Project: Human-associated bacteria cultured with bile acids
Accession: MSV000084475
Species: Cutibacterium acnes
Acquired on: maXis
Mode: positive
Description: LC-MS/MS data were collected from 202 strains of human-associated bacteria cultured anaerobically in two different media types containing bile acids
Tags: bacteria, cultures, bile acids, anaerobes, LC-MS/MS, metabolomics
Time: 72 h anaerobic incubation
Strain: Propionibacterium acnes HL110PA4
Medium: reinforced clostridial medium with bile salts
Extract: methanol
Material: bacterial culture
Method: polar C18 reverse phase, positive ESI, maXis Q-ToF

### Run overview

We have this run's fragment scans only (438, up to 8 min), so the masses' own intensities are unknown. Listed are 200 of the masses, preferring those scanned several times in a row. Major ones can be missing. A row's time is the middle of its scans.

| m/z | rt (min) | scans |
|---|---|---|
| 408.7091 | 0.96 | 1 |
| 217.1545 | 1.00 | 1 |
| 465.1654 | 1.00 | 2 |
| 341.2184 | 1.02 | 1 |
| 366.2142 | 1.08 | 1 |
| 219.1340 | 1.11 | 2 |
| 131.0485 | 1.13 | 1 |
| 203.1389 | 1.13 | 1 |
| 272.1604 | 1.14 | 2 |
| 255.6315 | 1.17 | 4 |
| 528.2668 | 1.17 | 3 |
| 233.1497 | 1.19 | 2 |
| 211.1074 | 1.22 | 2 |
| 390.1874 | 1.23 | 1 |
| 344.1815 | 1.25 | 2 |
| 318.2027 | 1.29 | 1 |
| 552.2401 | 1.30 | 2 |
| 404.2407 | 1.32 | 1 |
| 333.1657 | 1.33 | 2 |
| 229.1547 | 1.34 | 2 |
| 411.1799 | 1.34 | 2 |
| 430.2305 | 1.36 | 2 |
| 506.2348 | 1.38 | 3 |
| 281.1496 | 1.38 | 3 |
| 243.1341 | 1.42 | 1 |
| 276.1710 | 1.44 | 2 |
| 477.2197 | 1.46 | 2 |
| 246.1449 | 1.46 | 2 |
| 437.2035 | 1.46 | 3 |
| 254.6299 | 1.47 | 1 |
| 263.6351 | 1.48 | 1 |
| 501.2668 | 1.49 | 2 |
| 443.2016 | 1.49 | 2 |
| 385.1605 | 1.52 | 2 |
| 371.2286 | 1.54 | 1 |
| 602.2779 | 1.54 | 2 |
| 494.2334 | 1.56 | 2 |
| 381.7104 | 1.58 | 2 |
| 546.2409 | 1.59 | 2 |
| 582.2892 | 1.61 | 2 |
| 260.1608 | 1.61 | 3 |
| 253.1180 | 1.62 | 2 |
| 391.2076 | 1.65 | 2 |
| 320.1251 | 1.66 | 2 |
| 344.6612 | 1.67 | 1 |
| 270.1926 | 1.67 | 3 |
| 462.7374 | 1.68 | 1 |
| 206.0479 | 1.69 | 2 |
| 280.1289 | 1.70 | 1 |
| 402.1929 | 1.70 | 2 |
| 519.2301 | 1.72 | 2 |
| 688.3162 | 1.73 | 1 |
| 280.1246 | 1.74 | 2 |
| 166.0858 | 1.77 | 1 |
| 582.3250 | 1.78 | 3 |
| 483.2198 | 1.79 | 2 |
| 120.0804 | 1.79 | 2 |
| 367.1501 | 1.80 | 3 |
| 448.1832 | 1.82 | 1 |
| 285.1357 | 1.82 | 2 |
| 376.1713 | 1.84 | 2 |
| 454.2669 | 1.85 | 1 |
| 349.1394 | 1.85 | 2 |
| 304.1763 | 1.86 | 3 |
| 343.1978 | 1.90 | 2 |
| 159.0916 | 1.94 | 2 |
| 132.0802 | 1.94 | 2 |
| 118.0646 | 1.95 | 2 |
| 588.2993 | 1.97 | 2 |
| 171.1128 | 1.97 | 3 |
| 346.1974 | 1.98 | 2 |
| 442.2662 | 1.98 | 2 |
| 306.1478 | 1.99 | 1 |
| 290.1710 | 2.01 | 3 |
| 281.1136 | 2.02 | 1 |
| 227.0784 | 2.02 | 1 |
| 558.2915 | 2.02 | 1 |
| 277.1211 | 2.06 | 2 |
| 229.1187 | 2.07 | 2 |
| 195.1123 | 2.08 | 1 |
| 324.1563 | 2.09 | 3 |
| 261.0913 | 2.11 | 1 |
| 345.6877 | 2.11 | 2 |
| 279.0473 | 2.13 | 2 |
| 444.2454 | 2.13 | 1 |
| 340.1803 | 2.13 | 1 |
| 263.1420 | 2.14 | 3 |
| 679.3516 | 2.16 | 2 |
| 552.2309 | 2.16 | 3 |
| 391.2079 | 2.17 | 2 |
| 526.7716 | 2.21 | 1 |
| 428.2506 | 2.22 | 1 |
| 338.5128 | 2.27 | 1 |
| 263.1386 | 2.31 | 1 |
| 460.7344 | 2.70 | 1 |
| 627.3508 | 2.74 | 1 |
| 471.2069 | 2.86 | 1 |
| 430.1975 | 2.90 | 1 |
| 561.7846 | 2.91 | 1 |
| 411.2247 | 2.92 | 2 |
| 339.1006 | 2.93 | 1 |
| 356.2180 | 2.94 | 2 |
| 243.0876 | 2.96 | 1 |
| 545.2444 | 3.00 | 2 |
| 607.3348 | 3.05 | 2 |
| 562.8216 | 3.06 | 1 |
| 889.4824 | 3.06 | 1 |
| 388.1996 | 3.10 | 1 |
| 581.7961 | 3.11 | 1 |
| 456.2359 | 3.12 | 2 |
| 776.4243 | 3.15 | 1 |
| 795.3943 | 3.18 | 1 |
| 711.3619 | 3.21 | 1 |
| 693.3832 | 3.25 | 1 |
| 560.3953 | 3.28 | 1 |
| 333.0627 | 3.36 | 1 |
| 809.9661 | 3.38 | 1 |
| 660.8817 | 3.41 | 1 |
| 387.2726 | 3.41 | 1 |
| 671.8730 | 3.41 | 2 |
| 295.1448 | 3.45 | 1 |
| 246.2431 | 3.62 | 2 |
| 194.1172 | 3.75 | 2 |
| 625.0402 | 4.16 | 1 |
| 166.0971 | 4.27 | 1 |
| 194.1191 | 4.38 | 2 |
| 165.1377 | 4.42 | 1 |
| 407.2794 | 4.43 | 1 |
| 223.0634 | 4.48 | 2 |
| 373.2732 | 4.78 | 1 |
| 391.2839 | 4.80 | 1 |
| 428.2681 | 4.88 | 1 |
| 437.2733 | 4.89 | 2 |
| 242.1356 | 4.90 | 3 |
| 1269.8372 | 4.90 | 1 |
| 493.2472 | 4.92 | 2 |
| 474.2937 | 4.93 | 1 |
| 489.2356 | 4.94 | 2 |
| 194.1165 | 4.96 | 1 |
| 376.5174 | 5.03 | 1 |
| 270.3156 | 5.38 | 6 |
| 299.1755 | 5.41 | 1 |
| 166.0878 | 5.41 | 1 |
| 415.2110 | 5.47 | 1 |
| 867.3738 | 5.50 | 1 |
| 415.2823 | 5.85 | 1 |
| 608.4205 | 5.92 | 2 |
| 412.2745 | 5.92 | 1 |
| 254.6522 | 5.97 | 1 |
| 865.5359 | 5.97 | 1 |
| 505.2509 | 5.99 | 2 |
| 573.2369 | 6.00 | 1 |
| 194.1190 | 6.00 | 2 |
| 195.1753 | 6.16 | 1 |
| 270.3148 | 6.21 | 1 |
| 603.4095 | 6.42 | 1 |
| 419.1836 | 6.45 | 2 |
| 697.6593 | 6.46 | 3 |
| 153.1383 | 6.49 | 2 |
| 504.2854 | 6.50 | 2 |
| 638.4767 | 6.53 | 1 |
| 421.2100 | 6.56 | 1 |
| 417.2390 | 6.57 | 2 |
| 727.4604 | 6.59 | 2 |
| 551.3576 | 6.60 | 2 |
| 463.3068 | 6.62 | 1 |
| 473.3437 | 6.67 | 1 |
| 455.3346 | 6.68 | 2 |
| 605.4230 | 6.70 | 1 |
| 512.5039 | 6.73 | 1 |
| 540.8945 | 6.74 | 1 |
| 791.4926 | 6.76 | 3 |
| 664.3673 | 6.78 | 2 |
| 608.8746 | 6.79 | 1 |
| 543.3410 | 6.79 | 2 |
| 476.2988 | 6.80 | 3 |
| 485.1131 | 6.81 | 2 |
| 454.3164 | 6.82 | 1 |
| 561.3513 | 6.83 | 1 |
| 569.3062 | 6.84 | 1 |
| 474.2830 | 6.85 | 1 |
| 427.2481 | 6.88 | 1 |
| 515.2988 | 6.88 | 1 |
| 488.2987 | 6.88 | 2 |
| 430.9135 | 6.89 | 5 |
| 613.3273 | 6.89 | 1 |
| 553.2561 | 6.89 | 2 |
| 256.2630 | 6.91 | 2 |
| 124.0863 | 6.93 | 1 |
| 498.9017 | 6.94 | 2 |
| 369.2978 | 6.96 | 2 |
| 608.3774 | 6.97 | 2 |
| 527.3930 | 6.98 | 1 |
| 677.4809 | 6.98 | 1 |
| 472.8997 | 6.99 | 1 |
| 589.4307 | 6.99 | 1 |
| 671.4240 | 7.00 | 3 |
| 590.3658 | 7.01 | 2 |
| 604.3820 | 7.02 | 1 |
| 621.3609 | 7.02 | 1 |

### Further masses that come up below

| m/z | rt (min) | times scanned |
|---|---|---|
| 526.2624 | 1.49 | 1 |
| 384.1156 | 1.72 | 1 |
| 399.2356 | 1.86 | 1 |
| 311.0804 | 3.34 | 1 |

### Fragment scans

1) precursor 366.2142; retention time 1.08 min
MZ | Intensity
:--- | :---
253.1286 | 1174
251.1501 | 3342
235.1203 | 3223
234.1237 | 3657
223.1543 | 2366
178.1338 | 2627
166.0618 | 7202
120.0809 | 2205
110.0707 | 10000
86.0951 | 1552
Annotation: [M+H]+ of C17H27N5O4; a weak lead is CCC(C)C(N)C(=O)NC(Cc1cnc[nH]1)C(=O)N1CCCC1C(=O)O or something close to it.
Assigned peaks: 110.0707: C5H8N3+; 120.0809: C8H10N+; 166.0618: C7H8N3O2+; 178.1338: C10H16N3+; 223.1543: C11H19N4O+; 234.1237: C12H16N3O2+; 251.1501: C12H19N4O2+; 253.1286: C11H17N4O3+

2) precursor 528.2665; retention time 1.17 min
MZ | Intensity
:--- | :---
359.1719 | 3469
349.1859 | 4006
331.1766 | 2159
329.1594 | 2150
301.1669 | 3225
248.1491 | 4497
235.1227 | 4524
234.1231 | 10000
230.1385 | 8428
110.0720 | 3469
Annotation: Ion C23H38N5O9+, likely [M+H]+ of C23H37N5O9; structure open.
Candidates for C23H37N5O9 [M+H]+, with the chance of each: CC(C)CC(NCC(=O)C(O)C(O)C(O)CO)C(=O)NC(Cc1cnc[nH]1)C(=O)N1CCCC1C(=O)O (in silico), p=17%; CCC(C)C(NCC(=O)C(O)C(O)C(O)CO)C(=O)NC(Cc1cnc[nH]1)C(=O)N1CCCC1C(=O)O (in silico), p=3%; something else, p=80%
Assigned peaks: 110.0720: C5H8N3+; 230.1385: C11H20NO4+; 234.1231: C12H16N3O2+; 235.1227: C16H15N2+; 301.1669: C16H21N4O2+; 329.1594: C16H25O7+

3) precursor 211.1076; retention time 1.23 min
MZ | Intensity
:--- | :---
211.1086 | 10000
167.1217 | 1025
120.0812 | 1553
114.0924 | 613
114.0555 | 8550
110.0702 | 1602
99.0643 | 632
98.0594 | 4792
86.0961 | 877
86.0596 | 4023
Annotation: [M+H]+ of C10H14N2O3; a weak lead is Cyclic-Pro-hyp, O=C1C2CC(O)CN2C(=O)C2CCCN12 or something close to it.
Assigned peaks: 86.0596: C4H8NO+; 86.0961: C5H12N+; 98.0594: C5H8NO+; 114.0555: C5H8NO2+ (C5H7NO lost); 120.0812: C8H10N+ (C2H5NO3 lost); 211.1086: precursor

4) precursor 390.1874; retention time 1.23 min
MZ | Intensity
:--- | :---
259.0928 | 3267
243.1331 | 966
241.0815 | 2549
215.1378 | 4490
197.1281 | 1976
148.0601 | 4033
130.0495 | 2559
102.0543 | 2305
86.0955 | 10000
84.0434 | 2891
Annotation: [M+H]+ of C16H27N3O8; a weak lead is Leu-Glu-Glu, CC(C)CC(N)C(=O)NC(CCC(=O)O)C(=O)NC(CCC(=O)O)C(=O)O or something close to it.
Candidates for C16H27N3O8 [M+H]+, with the chance of each: Leu-Glu-Glu, CC(C)CC(N)C(=O)NC(CCC(=O)O)C(=O)NC(CCC(=O)O)C(=O)O, p=40%; Ile-Glu-Glu, CCC(C)C(N)C(=O)NC(CCC(=O)O)C(=O)NC(CCC(=O)O)C(=O)O, p=6%; something else, p=54%
Assigned peaks: 84.0434: C4H6NO+; 86.0955: C5H12N+; 102.0543: C4H8NO2+; 130.0495: C5H8NO3+; 148.0601: C5H10NO4+; 197.1281: C10H17N2O2+; 215.1378: C10H19N2O3+; 241.0815: C10H13N2O5+; 243.1331: C11H19N2O4+; 259.0928: C10H15N2O6+

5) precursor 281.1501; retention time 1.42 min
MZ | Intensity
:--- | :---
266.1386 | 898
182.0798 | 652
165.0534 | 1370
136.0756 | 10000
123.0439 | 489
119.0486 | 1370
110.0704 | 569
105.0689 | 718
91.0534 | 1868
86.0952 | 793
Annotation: Formula C14H20N2O4, ion [M+H]+. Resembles Tyrosyl-Valine (CC(C)C(NC(=O)C(N)Cc1ccc(O)cc1)C(=O)O) but not peak for peak; possibly an isomer.
Assigned peaks: 91.0534: C7H7+; 119.0486: C8H7O+; 136.0756: C8H10NO+

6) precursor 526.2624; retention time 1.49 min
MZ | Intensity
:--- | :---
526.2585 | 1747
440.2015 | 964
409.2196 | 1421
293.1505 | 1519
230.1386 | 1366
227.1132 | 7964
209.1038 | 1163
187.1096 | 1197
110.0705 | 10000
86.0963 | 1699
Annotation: [M+H]+ of C22H35N7O8; a weak lead is CC(C)CC(NC(=O)CNC(=O)C(N)CCC(=O)O)C(=O)NC(Cc1cnc[nH]1)C(=O)NC(C)C(=O)O or something close to it.
Candidates for C22H35N7O8 [M+H]+, with the chance of each: CC(C)CC(NC(=O)CNC(=O)C(N)CCC(=O)O)C(=O)NC(Cc1cnc[nH]1)C(=O)NC(C)C(=O)O, p=13%; something else, p=87%
Assigned peaks: 86.0963: C5H12N+; 110.0705: C5H8N3+; 187.1096: C11H13N3+•; 209.1038: C9H13N4O2+; 293.1505: C15H21N2O4+; 409.2196: C18H29N6O5+; 526.2585: precursor

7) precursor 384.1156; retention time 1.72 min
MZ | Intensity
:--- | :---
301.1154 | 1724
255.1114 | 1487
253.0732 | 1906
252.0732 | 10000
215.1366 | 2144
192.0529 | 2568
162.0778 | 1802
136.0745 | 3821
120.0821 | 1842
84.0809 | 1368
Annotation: Likely S-N6-succinyladenosine, O=C(O)CC(Nc1ncnc2c1ncn2C1OC(CO)C(O)C1O)C(=O)O (C14H17N5O8, [M+H]+).
Candidates for C14H17N5O8 [M+H]+, with the chance of each: S-N6-succinyladenosine, O=C(O)CC(Nc1ncnc2c1ncn2C1OC(CO)C(O)C1O)C(=O)O, p=79%; something else, p=21%
Assigned peaks: 84.0809: C5H10N+; 136.0745: C6H8N4+•; 162.0778: C7H8N5+; 192.0529: C9H8N2O3+•; 252.0732: C9H10N5O4+ from *n1cnc2c(NC(CC(=O)O)C(=O)O)ncnc21; 253.0732: C13H9N4O2+; 301.1154: C11H17N4O6+ (C3HNO2 lost)

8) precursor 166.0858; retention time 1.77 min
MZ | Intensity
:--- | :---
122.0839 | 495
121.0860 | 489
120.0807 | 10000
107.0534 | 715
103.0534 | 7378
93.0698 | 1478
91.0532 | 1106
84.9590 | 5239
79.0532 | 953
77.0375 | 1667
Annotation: Likely Phenylalanine, NC(Cc1ccccc1)C(=O)O (C9H11NO2, [M+H]+). Likely class: Carboxylic acids and derivatives. This scan alone may not settle the call.
Candidates for C9H11NO2 [M+H]+, with the chance of each: Phenylalanine, NC(Cc1ccccc1)C(=O)O, p=83%; something else, p=17%
Assigned peaks: 93.0698: C7H9+ from *Cc1ccccc1; 103.0534: C8H7+ (CH5NO2 lost); 120.0807: C8H10N+ phenylalanine immonium

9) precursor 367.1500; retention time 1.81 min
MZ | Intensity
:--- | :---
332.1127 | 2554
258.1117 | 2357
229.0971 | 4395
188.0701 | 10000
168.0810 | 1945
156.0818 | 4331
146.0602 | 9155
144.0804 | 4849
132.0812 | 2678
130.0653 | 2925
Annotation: Level 3: C17H22N2O7 | [M+H]+ | 1-beta-D-Glucopyranosyl-L-tryptophan or isomer | NC(Cc1cn(C2OC(CO)C(O)C(O)C2O)c2ccccc12)C(=O)O.
Assigned peaks: 130.0653: C9H8N+; 132.0812: C9H10N+; 144.0804: C10H10N+; 146.0602: C9H8NO+; 168.0810: C12H10N+; 188.0701: C11H10NO2+; 229.0971: C13H13N2O2+; 258.1117: C15H16NO3+; 332.1127: C17H18NO6+ (H2O + NH3 lost)

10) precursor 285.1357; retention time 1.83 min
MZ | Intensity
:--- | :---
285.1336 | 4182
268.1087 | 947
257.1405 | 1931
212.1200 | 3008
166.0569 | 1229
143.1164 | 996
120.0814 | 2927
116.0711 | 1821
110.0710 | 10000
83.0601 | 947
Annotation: [M+H]+ of C15H16N4O2; a weak lead is CYCLO(-HIS-PHE), O=C1NC(Cc2cnc[nH]2)C(=O)NC1Cc1ccccc1 or something close to it. Likely class: Carboxylic acids and derivatives.
Assigned peaks: 83.0601: C4H7N2+; 110.0710: C5H8N3+; 116.0711: C5H10NO2+; 120.0814: C8H10N+; 257.1405: C14H17N4O+ (CO lost); 268.1087: C15H14N3O2+ (NH3 lost); 285.1336: precursor

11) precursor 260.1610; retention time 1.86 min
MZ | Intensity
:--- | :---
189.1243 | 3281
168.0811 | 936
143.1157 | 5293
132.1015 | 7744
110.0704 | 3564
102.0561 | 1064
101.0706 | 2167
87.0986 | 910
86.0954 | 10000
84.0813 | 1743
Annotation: Ion C11H22N3O4+, likely [M+H]+ of C11H21N3O4; structure open.
Candidates for C11H21N3O4 [M+H]+, with the chance of each: Gly-Ala-Ile, CCC(C)C(NC(=O)C(C)NC(=O)CN)C(=O)O, p=15%; Ala-Gly-Ile, CCC(C)C(NC(=O)CNC(=O)C(C)N)C(=O)O, p=11%; Ala-Gly-Leu, CC(C)CC(NC(=O)CNC(=O)C(C)N)C(=O)O, p=4%; CNCC(=O)NCC(=O)NC(CC(C)C)C(=O)O (in silico), p=3%; something else, p=67%
Assigned peaks: 84.0813: C5H10N+; 86.0954: C5H12N+; 101.0706: C4H9N2O+; 110.0704: C5H8N3+; 132.1015: C6H14NO2+; 189.1243: C8H17N2O3+ (C3H5NO lost)

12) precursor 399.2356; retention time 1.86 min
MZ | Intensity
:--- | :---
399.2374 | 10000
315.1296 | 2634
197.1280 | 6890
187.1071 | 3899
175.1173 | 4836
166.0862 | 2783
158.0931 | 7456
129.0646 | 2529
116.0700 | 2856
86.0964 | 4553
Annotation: [M+H]+ of C17H30N6O5; a weak lead is Pyroglutamylisoleucylarginine, CCC(C)C(NC(=O)C1CCC(=O)N1)C(=O)NC(CCCN=C(N)N)C(=O)O or something close to it.
Assigned peaks: 86.0964: C5H12N+; 116.0700: C5H10NO2+; 158.0931: C6H12N3O2+; 166.0862: C9H12NO2+; 187.1071: C8H15N2O3+; 197.1280: C10H17N2O2+; 399.2374: precursor

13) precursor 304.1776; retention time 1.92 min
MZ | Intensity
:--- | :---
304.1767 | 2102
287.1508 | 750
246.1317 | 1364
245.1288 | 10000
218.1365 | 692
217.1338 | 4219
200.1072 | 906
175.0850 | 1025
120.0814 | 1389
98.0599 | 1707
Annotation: Likely N=C(N)NCCCC1NC(=O)C(Cc2ccccc2)NC1=O or a close isomer (C15H21N5O2, [M+H]+).
Assigned peaks: 98.0599: C5H8NO+; 120.0814: C8H10N+; 175.0850: C8H9N5+•; 200.1072: C13H14NO+; 217.1338: C13H17N2O+ (C2H5N3O lost); 245.1288: C14H17N2O2+ (CH5N3 lost); 287.1508: C15H19N4O2+ (NH3 lost); 304.1767: precursor

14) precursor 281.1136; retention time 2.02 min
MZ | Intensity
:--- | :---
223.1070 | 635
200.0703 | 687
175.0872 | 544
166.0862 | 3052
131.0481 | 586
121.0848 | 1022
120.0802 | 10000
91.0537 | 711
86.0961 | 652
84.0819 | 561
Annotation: Formula C13H16N2O5, ion [M+H]+. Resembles Asp-Phe (C(Cc1ccccc1)(N=C(O)C(N)CC(=O)O)C(=O)O) but not peak for peak; possibly an isomer.
Assigned peaks: 91.0537: C7H7+; 120.0802: C8H10N+; 166.0862: C9H12NO2+; 175.0872: C10H11N2O+; 200.0703: C12H10NO2+

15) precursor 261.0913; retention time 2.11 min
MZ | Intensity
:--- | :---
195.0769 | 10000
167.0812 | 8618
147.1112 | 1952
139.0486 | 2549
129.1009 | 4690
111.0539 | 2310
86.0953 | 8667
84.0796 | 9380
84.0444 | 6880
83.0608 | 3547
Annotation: [M+H]+ of C10H16N2O4S; a weak lead is PyroGlu-Met, CSCCC(NC(=O)C1CCC(=O)N1)C(=O)O or something close to it. This scan alone may not settle the call.
Candidates for C10H16N2O4S [M+H]+, with the chance of each: PyroGlu-Met, CSCCC(NC(=O)C1CCC(=O)N1)C(=O)O, p=11%; something else, p=89%
Assigned peaks: 83.0608: C4H7N2+; 84.0444: C4H6NO+; 167.0812: C8H11N2O2+ (C2H6O2S lost); 195.0769: C9H11N2O3+

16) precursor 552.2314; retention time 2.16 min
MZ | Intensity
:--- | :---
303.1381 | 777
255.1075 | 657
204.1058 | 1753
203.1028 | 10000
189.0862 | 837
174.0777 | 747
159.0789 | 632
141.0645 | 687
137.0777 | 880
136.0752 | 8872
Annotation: Ion C24H34N5O10+, likely [M+H]+ of C24H33N5O10; structure open.
Candidates for C24H33N5O10 [M+H]+, with the chance of each: CC(NC(=O)C(N)CC(=O)O)C(=O)NC(Cc1ccc(O)cc1)C(=O)N1CCCC1C(=O)NC(CO)C(=O)O, p=54%; something else, p=46%
Assigned peaks: 136.0752: C8H10NO+; 174.0777: C8H8N5+; 189.0862: C7H13N2O4+; 203.1028: C8H15N2O4+

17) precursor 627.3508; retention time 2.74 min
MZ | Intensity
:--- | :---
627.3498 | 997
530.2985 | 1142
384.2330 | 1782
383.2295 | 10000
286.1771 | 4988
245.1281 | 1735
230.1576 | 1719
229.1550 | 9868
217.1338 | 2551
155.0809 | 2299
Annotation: Likely Isoleucine, L-prolyl-phenylalanyl-prolylglycyl-prolyl-, CCC(C)C(NC(=O)C1CCCN1C(=O)CNC(=O)C1CCCN1C(=O)C(Cc1ccccc1)NC(=O)C1CCCN1)C(=O)O or a close isomer (C32H46N6O7, [M+H]+).
Assigned peaks: 155.0809: C7H11N2O2+; 217.1338: C13H17N2O+; 229.1550: C11H21N2O3+; 245.1281: C14H17N2O2+; 286.1771: C13H24N3O4+; 383.2295: C18H31N4O5+; 530.2985: C27H40N5O6+ (C5H7NO lost); 627.3498: precursor

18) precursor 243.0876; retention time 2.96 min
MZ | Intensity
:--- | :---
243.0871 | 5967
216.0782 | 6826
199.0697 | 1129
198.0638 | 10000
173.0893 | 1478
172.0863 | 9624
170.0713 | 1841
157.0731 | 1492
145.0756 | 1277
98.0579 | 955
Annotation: Likely lumichrome, Cc1cc2nc3[nH]c(=O)[nH]c(=O)c3nc2cc1C (C12H10N4O2, [M+H]+).

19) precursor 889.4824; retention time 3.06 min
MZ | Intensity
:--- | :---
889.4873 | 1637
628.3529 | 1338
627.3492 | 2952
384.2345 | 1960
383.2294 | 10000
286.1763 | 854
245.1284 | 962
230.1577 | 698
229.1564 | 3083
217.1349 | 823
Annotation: [M+H]+ of C46H64N8O10; a weak lead is CCC(C)C(NC(=O)C1CCCN1C(=O)CNC(=O)C1CCCN1C(=O)C(Cc1ccccc1)NC(=O)C1CCCN1C(=O)C(Cc1ccc(O)cc1)NC(=O)C(N)C(C)C)C(=O)O or something close to it. Likely class: Carboxylic acids and derivatives.
Candidates for C46H64N8O10 [M+H]+, with the chance of each: CCC(C)C(NC(=O)C1CCCN1C(=O)CNC(=O)C1CCCN1C(=O)C(Cc1ccccc1)NC(=O)C1CCCN1C(=O)C(Cc1ccc(O)cc1)NC(=O)C(N)C(C)C)C(=O)O, p=38%; something else, p=62%
Assigned peaks: 229.1564: C14H19N3+•; 245.1284: C14H17N2O2+; 889.4873: precursor

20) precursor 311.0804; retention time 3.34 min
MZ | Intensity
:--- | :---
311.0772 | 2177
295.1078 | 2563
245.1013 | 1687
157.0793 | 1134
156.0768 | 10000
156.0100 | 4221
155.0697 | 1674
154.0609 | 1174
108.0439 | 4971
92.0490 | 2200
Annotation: Likely Sulfadimethoxine, COc1cc(NS(=O)(=O)c2ccc(N)cc2)nc(OC)n1 (C12H14N4O4S, [M+H]+).
Candidates for C12H14N4O4S [M+H]+, with the chance of each: Sulfadimethoxine, COc1cc(NS(=O)(=O)c2ccc(N)cc2)nc(OC)n1, p=76%; sulphamoprine, COc1cc(OC)nc(NS(=O)(=O)c2ccc(N)cc2)n1, p=9%; Sulfadoxine, COc1ncnc(NS(=O)(=O)c2ccc(N)cc2)c1OC, p=5%; something else, p=10%
Assigned peaks: 92.0490: C6H6N+ from *c1ccc(N)cc1; 108.0439: C6H6NO+; 154.0609: C6H8N3O2+ from *Nc1cc(OC)nc(OC)n1; 155.0697: C8H11O3+; 156.0100: C4H4N4OS+•; 156.0768: C6H10N3O2+ from *Nc1cc(OC)nc(OC)n1; 311.0772: precursor

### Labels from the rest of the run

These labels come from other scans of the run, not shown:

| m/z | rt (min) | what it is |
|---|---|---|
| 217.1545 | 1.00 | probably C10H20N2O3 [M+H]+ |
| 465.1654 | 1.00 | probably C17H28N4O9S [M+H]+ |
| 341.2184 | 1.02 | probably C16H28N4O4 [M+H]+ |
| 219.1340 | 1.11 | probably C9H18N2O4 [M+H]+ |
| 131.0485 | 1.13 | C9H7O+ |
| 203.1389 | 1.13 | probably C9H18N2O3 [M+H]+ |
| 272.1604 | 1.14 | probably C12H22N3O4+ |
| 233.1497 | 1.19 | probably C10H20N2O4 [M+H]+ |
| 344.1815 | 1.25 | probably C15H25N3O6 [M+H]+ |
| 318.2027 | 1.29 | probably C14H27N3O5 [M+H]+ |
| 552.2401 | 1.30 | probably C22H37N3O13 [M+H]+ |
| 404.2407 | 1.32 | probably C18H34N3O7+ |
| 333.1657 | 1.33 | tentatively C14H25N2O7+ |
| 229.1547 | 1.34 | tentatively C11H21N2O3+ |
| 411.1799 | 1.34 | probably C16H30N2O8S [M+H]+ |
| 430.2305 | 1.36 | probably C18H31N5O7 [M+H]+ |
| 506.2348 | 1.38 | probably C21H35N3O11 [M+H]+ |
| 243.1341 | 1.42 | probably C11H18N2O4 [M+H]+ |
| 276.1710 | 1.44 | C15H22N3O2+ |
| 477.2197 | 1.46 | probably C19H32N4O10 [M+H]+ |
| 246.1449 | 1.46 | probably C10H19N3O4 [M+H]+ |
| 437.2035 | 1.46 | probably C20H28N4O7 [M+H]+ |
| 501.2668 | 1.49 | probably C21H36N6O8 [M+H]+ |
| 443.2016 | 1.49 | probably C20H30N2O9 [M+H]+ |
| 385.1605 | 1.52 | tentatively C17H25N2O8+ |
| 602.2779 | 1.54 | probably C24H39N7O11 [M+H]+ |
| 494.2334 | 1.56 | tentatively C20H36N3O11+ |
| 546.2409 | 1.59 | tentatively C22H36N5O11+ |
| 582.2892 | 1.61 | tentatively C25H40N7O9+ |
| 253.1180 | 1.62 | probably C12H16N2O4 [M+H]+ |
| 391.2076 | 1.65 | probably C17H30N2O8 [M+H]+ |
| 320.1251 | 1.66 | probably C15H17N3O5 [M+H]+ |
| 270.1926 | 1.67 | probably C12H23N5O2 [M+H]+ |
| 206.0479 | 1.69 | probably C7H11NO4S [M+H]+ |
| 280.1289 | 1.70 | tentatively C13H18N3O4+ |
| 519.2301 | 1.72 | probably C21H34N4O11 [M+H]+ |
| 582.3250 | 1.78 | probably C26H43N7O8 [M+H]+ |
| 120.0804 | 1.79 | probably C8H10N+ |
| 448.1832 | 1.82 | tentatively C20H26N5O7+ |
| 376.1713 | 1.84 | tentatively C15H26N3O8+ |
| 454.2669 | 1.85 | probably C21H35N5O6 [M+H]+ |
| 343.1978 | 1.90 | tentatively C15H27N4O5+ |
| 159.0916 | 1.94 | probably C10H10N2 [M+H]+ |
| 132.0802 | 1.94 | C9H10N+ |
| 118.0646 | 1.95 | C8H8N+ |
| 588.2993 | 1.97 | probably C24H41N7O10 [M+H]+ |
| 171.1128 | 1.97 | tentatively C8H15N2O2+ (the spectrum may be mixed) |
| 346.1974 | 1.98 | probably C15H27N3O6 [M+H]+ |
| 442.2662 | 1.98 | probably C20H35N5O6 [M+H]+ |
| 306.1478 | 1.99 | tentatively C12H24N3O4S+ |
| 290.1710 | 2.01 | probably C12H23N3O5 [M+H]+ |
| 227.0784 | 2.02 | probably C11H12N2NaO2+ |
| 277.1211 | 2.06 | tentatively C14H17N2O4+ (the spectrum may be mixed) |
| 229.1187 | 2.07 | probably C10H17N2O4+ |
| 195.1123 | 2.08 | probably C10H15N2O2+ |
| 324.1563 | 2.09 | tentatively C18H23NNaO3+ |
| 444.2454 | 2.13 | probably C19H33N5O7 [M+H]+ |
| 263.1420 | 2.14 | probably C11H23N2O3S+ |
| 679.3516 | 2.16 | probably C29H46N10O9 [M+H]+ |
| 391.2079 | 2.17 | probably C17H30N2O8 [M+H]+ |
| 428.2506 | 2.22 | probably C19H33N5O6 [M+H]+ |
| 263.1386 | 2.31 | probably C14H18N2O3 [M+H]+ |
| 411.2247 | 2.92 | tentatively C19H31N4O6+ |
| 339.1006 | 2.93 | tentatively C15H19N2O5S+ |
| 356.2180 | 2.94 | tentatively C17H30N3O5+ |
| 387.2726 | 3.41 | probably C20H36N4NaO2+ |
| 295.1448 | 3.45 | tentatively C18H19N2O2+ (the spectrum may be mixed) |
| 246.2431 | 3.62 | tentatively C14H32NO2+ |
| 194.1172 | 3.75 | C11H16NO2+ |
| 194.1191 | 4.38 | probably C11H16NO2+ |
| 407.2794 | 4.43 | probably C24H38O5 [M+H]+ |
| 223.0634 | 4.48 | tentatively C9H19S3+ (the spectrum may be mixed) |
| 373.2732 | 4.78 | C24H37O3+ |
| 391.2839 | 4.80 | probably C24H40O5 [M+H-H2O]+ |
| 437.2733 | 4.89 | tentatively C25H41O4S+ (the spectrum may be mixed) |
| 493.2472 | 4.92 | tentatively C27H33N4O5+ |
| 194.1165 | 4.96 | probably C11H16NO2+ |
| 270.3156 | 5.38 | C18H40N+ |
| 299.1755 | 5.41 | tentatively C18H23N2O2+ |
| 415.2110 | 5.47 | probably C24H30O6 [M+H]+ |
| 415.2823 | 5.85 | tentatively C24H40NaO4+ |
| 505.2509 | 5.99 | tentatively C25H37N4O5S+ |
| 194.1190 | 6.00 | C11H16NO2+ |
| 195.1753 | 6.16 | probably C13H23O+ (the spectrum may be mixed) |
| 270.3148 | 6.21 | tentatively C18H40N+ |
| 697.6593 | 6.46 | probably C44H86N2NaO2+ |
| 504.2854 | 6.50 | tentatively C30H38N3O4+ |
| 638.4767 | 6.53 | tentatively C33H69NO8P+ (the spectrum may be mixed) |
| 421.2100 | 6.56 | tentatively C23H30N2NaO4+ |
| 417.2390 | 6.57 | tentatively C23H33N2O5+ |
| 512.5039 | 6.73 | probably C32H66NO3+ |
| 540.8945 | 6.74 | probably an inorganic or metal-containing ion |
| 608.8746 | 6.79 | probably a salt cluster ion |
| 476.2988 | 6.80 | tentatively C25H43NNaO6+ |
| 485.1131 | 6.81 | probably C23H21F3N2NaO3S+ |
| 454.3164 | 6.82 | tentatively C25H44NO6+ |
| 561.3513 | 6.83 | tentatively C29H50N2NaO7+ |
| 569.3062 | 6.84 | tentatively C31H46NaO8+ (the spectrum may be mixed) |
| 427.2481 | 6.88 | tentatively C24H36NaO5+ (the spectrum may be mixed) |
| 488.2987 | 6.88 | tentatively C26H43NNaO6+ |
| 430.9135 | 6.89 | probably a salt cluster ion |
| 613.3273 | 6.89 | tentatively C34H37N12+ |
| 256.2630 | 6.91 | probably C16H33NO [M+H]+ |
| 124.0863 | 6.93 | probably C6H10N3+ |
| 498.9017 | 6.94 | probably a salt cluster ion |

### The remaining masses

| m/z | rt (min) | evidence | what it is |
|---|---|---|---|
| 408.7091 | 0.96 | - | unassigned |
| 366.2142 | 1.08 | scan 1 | tentatively CCC(C)C(N)C(=O)NC(Cc1cnc[nH]1)C(=O)N1CCCC1C(=O)O or an isomer, C17H27N5O4 [M+H]+ |
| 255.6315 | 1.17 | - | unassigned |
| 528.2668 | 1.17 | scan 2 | probably C23H37N5O9 [M+H]+ |
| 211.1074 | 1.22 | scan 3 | tentatively Cyclic-Pro-hyp or an isomer, C10H14N2O3 [M+H]+ |
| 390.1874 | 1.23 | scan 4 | tentatively Leu-Glu-Glu or an isomer, C16H27N3O8 [M+H]+ |
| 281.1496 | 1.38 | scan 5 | tentatively Tyrosyl-Valine or an isomer, C14H20N2O4 [M+H]+ |
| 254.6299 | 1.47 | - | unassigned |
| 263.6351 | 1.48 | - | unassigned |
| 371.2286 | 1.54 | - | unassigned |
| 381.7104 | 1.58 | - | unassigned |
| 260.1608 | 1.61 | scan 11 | probably C11H21N3O4 [M+H]+ |
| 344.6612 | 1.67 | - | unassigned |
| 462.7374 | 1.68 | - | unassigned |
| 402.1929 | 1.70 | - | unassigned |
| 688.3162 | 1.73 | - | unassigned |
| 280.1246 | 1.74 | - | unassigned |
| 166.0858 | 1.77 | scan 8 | likely Phenylalanine, C9H11NO2 [M+H]+ |
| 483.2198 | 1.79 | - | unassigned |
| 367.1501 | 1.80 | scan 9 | tentatively 1-beta-D-Glucopyranosyl-L-tryptophan or an isomer, C17H22N2O7 [M+H]+ |
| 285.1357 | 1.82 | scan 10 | tentatively CYCLO(-HIS-PHE) or an isomer, C15H16N4O2 [M+H]+ |
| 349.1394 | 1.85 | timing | probably [M+H-H2O]+ of the molecule that gives 367.1501 (tentatively 1-beta-D-Glucopyranosyl-L-tryptophan or an isomer) |
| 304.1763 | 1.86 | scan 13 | likely N=C(N)NCCCC1NC(=O)C(Cc2ccccc2)NC1=O or an isomer, C15H21N5O2 [M+H]+ |
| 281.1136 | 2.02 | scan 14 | tentatively Asp-Phe or an isomer, C13H16N2O5 [M+H]+ |
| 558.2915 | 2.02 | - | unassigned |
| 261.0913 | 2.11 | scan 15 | tentatively PyroGlu-Met or an isomer, C10H16N2O4S [M+H]+ |
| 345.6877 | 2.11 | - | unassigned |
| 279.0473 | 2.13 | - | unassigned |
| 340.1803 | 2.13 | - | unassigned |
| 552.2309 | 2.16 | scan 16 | probably C24H33N5O10 [M+H]+ |
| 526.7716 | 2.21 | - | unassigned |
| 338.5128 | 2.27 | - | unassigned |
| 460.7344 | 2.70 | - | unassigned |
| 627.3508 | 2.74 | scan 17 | likely Isoleucine, L-prolyl-phenylalanyl-prolylglycyl-prolyl- or an isomer, C32H46N6O7 [M+H]+ |
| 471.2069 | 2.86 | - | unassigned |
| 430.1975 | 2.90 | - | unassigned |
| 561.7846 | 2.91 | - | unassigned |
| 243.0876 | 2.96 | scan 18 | likely lumichrome, C12H10N4O2 [M+H]+ |
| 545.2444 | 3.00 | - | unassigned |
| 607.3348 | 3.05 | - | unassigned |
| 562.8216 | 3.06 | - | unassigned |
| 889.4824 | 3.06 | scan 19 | tentatively CCC(C)C(NC(=O)C1CCCN1C(=O)CNC(=O)C1CCCN1C(=O)C(Cc1ccccc1)NC(=O)C1CCCN1C(=O)C(Cc1ccc(O)cc1)NC(=O)C(N)C(C)C)C(=O)O or an isomer, C46H64N8O10 [M+H]+ |
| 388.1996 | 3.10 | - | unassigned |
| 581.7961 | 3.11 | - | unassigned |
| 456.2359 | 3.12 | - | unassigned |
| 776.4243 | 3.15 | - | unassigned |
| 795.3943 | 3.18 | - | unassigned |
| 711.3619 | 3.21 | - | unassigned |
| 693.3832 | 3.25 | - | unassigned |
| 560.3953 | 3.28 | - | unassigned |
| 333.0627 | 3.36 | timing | probably [M+Na]+ of the molecule that gives 311.0804 (likely Sulfadimethoxine), often an added standard |
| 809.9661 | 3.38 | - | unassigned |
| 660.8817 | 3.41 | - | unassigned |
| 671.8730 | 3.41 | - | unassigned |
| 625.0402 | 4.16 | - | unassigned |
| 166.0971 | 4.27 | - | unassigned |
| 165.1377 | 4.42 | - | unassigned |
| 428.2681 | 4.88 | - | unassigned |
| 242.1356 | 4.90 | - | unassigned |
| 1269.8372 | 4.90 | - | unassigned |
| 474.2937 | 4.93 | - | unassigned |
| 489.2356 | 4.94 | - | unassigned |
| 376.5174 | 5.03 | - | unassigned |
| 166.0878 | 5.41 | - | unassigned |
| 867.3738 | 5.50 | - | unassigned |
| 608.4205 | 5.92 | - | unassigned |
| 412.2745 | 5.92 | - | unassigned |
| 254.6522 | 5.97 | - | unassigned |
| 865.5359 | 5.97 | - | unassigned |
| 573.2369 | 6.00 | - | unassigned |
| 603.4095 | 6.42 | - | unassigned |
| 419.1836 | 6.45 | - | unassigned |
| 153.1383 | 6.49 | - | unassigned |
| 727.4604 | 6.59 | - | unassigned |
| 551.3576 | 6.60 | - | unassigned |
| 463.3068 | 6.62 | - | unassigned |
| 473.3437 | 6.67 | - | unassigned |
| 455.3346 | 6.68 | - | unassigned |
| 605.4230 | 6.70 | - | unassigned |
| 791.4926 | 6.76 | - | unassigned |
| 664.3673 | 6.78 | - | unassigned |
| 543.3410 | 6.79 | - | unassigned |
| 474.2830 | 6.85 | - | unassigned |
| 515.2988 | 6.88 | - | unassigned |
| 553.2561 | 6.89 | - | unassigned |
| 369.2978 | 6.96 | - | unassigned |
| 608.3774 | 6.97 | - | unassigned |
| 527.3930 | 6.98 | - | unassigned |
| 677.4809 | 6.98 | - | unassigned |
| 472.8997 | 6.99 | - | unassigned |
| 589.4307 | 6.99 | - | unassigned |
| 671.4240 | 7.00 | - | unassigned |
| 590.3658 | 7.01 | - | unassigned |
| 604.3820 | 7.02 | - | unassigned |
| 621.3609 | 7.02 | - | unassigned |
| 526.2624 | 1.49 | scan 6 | tentatively CC(C)CC(NC(=O)CNC(=O)C(N)CCC(=O)O)C(=O)NC(Cc1cnc[nH]1)C(=O)NC(C)C(=O)O or an isomer, C22H35N7O8 [M+H]+ |
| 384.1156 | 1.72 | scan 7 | likely S-N6-succinyladenosine, C14H17N5O8 [M+H]+ |
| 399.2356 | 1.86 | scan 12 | tentatively Pyroglutamylisoleucylarginine or an isomer, C17H30N6O5 [M+H]+ |
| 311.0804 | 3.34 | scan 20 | likely Sulfadimethoxine, C12H14N4O4S [M+H]+, often an added standard |

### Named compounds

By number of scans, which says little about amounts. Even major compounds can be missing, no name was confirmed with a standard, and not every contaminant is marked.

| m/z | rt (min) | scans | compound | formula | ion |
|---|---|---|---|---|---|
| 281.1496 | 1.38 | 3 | tentatively Tyrosyl-Valine or an isomer | C14H20N2O4 | [M+H]+ |
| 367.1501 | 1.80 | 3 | tentatively 1-beta-D-Glucopyranosyl-L-tryptophan or an isomer | C17H22N2O7 | [M+H]+ |
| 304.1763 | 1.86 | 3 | likely N=C(N)NCCCC1NC(=O)C(Cc2ccccc2)NC1=O or an isomer | C15H21N5O2 | [M+H]+ |
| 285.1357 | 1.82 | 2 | tentatively CYCLO(-HIS-PHE) or an isomer | C15H16N4O2 | [M+H]+ |
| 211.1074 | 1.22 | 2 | tentatively Cyclic-Pro-hyp or an isomer | C10H14N2O3 | [M+H]+ |
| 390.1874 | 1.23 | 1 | tentatively Leu-Glu-Glu or an isomer | C16H27N3O8 | [M+H]+ |
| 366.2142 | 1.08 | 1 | tentatively CCC(C)C(N)C(=O)NC(Cc1cnc[nH]1)C(=O)N1CCCC1C(=O)O or an isomer | C17H27N5O4 | [M+H]+ |
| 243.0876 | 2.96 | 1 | likely lumichrome | C12H10N4O2 | [M+H]+ |
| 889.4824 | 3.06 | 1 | tentatively CCC(C)C(NC(=O)C1CCCN1C(=O)CNC(=O)C1CCCN1C(=O)C(Cc1ccccc1)NC(=O)C1CCCN1C(=O)C(Cc1ccc(O)cc1)NC(=O)C(N)C(C)C)C(=O)O or an isomer | C46H64N8O10 | [M+H]+ |
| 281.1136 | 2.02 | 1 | tentatively Asp-Phe or an isomer | C13H16N2O5 | [M+H]+ |
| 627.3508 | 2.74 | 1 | likely Isoleucine, L-prolyl-phenylalanyl-prolylglycyl-prolyl- or an isomer | C32H46N6O7 | [M+H]+ |
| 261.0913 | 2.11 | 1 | tentatively PyroGlu-Met or an isomer | C10H16N2O4S | [M+H]+ |
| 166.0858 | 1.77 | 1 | likely Phenylalanine | C9H11NO2 | [M+H]+ |
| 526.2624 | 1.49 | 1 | tentatively CC(C)CC(NC(=O)CNC(=O)C(N)CCC(=O)O)C(=O)NC(Cc1cnc[nH]1)C(=O)NC(C)C(=O)O or an isomer | C22H35N7O8 | [M+H]+ |
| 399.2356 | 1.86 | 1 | tentatively Pyroglutamylisoleucylarginine or an isomer | C17H30N6O5 | [M+H]+ |
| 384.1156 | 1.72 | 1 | likely S-N6-succinyladenosine | C14H17N5O8 | [M+H]+ |
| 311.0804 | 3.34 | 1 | likely Sulfadimethoxine, often an added standard | C12H14N4O4S | [M+H]+ |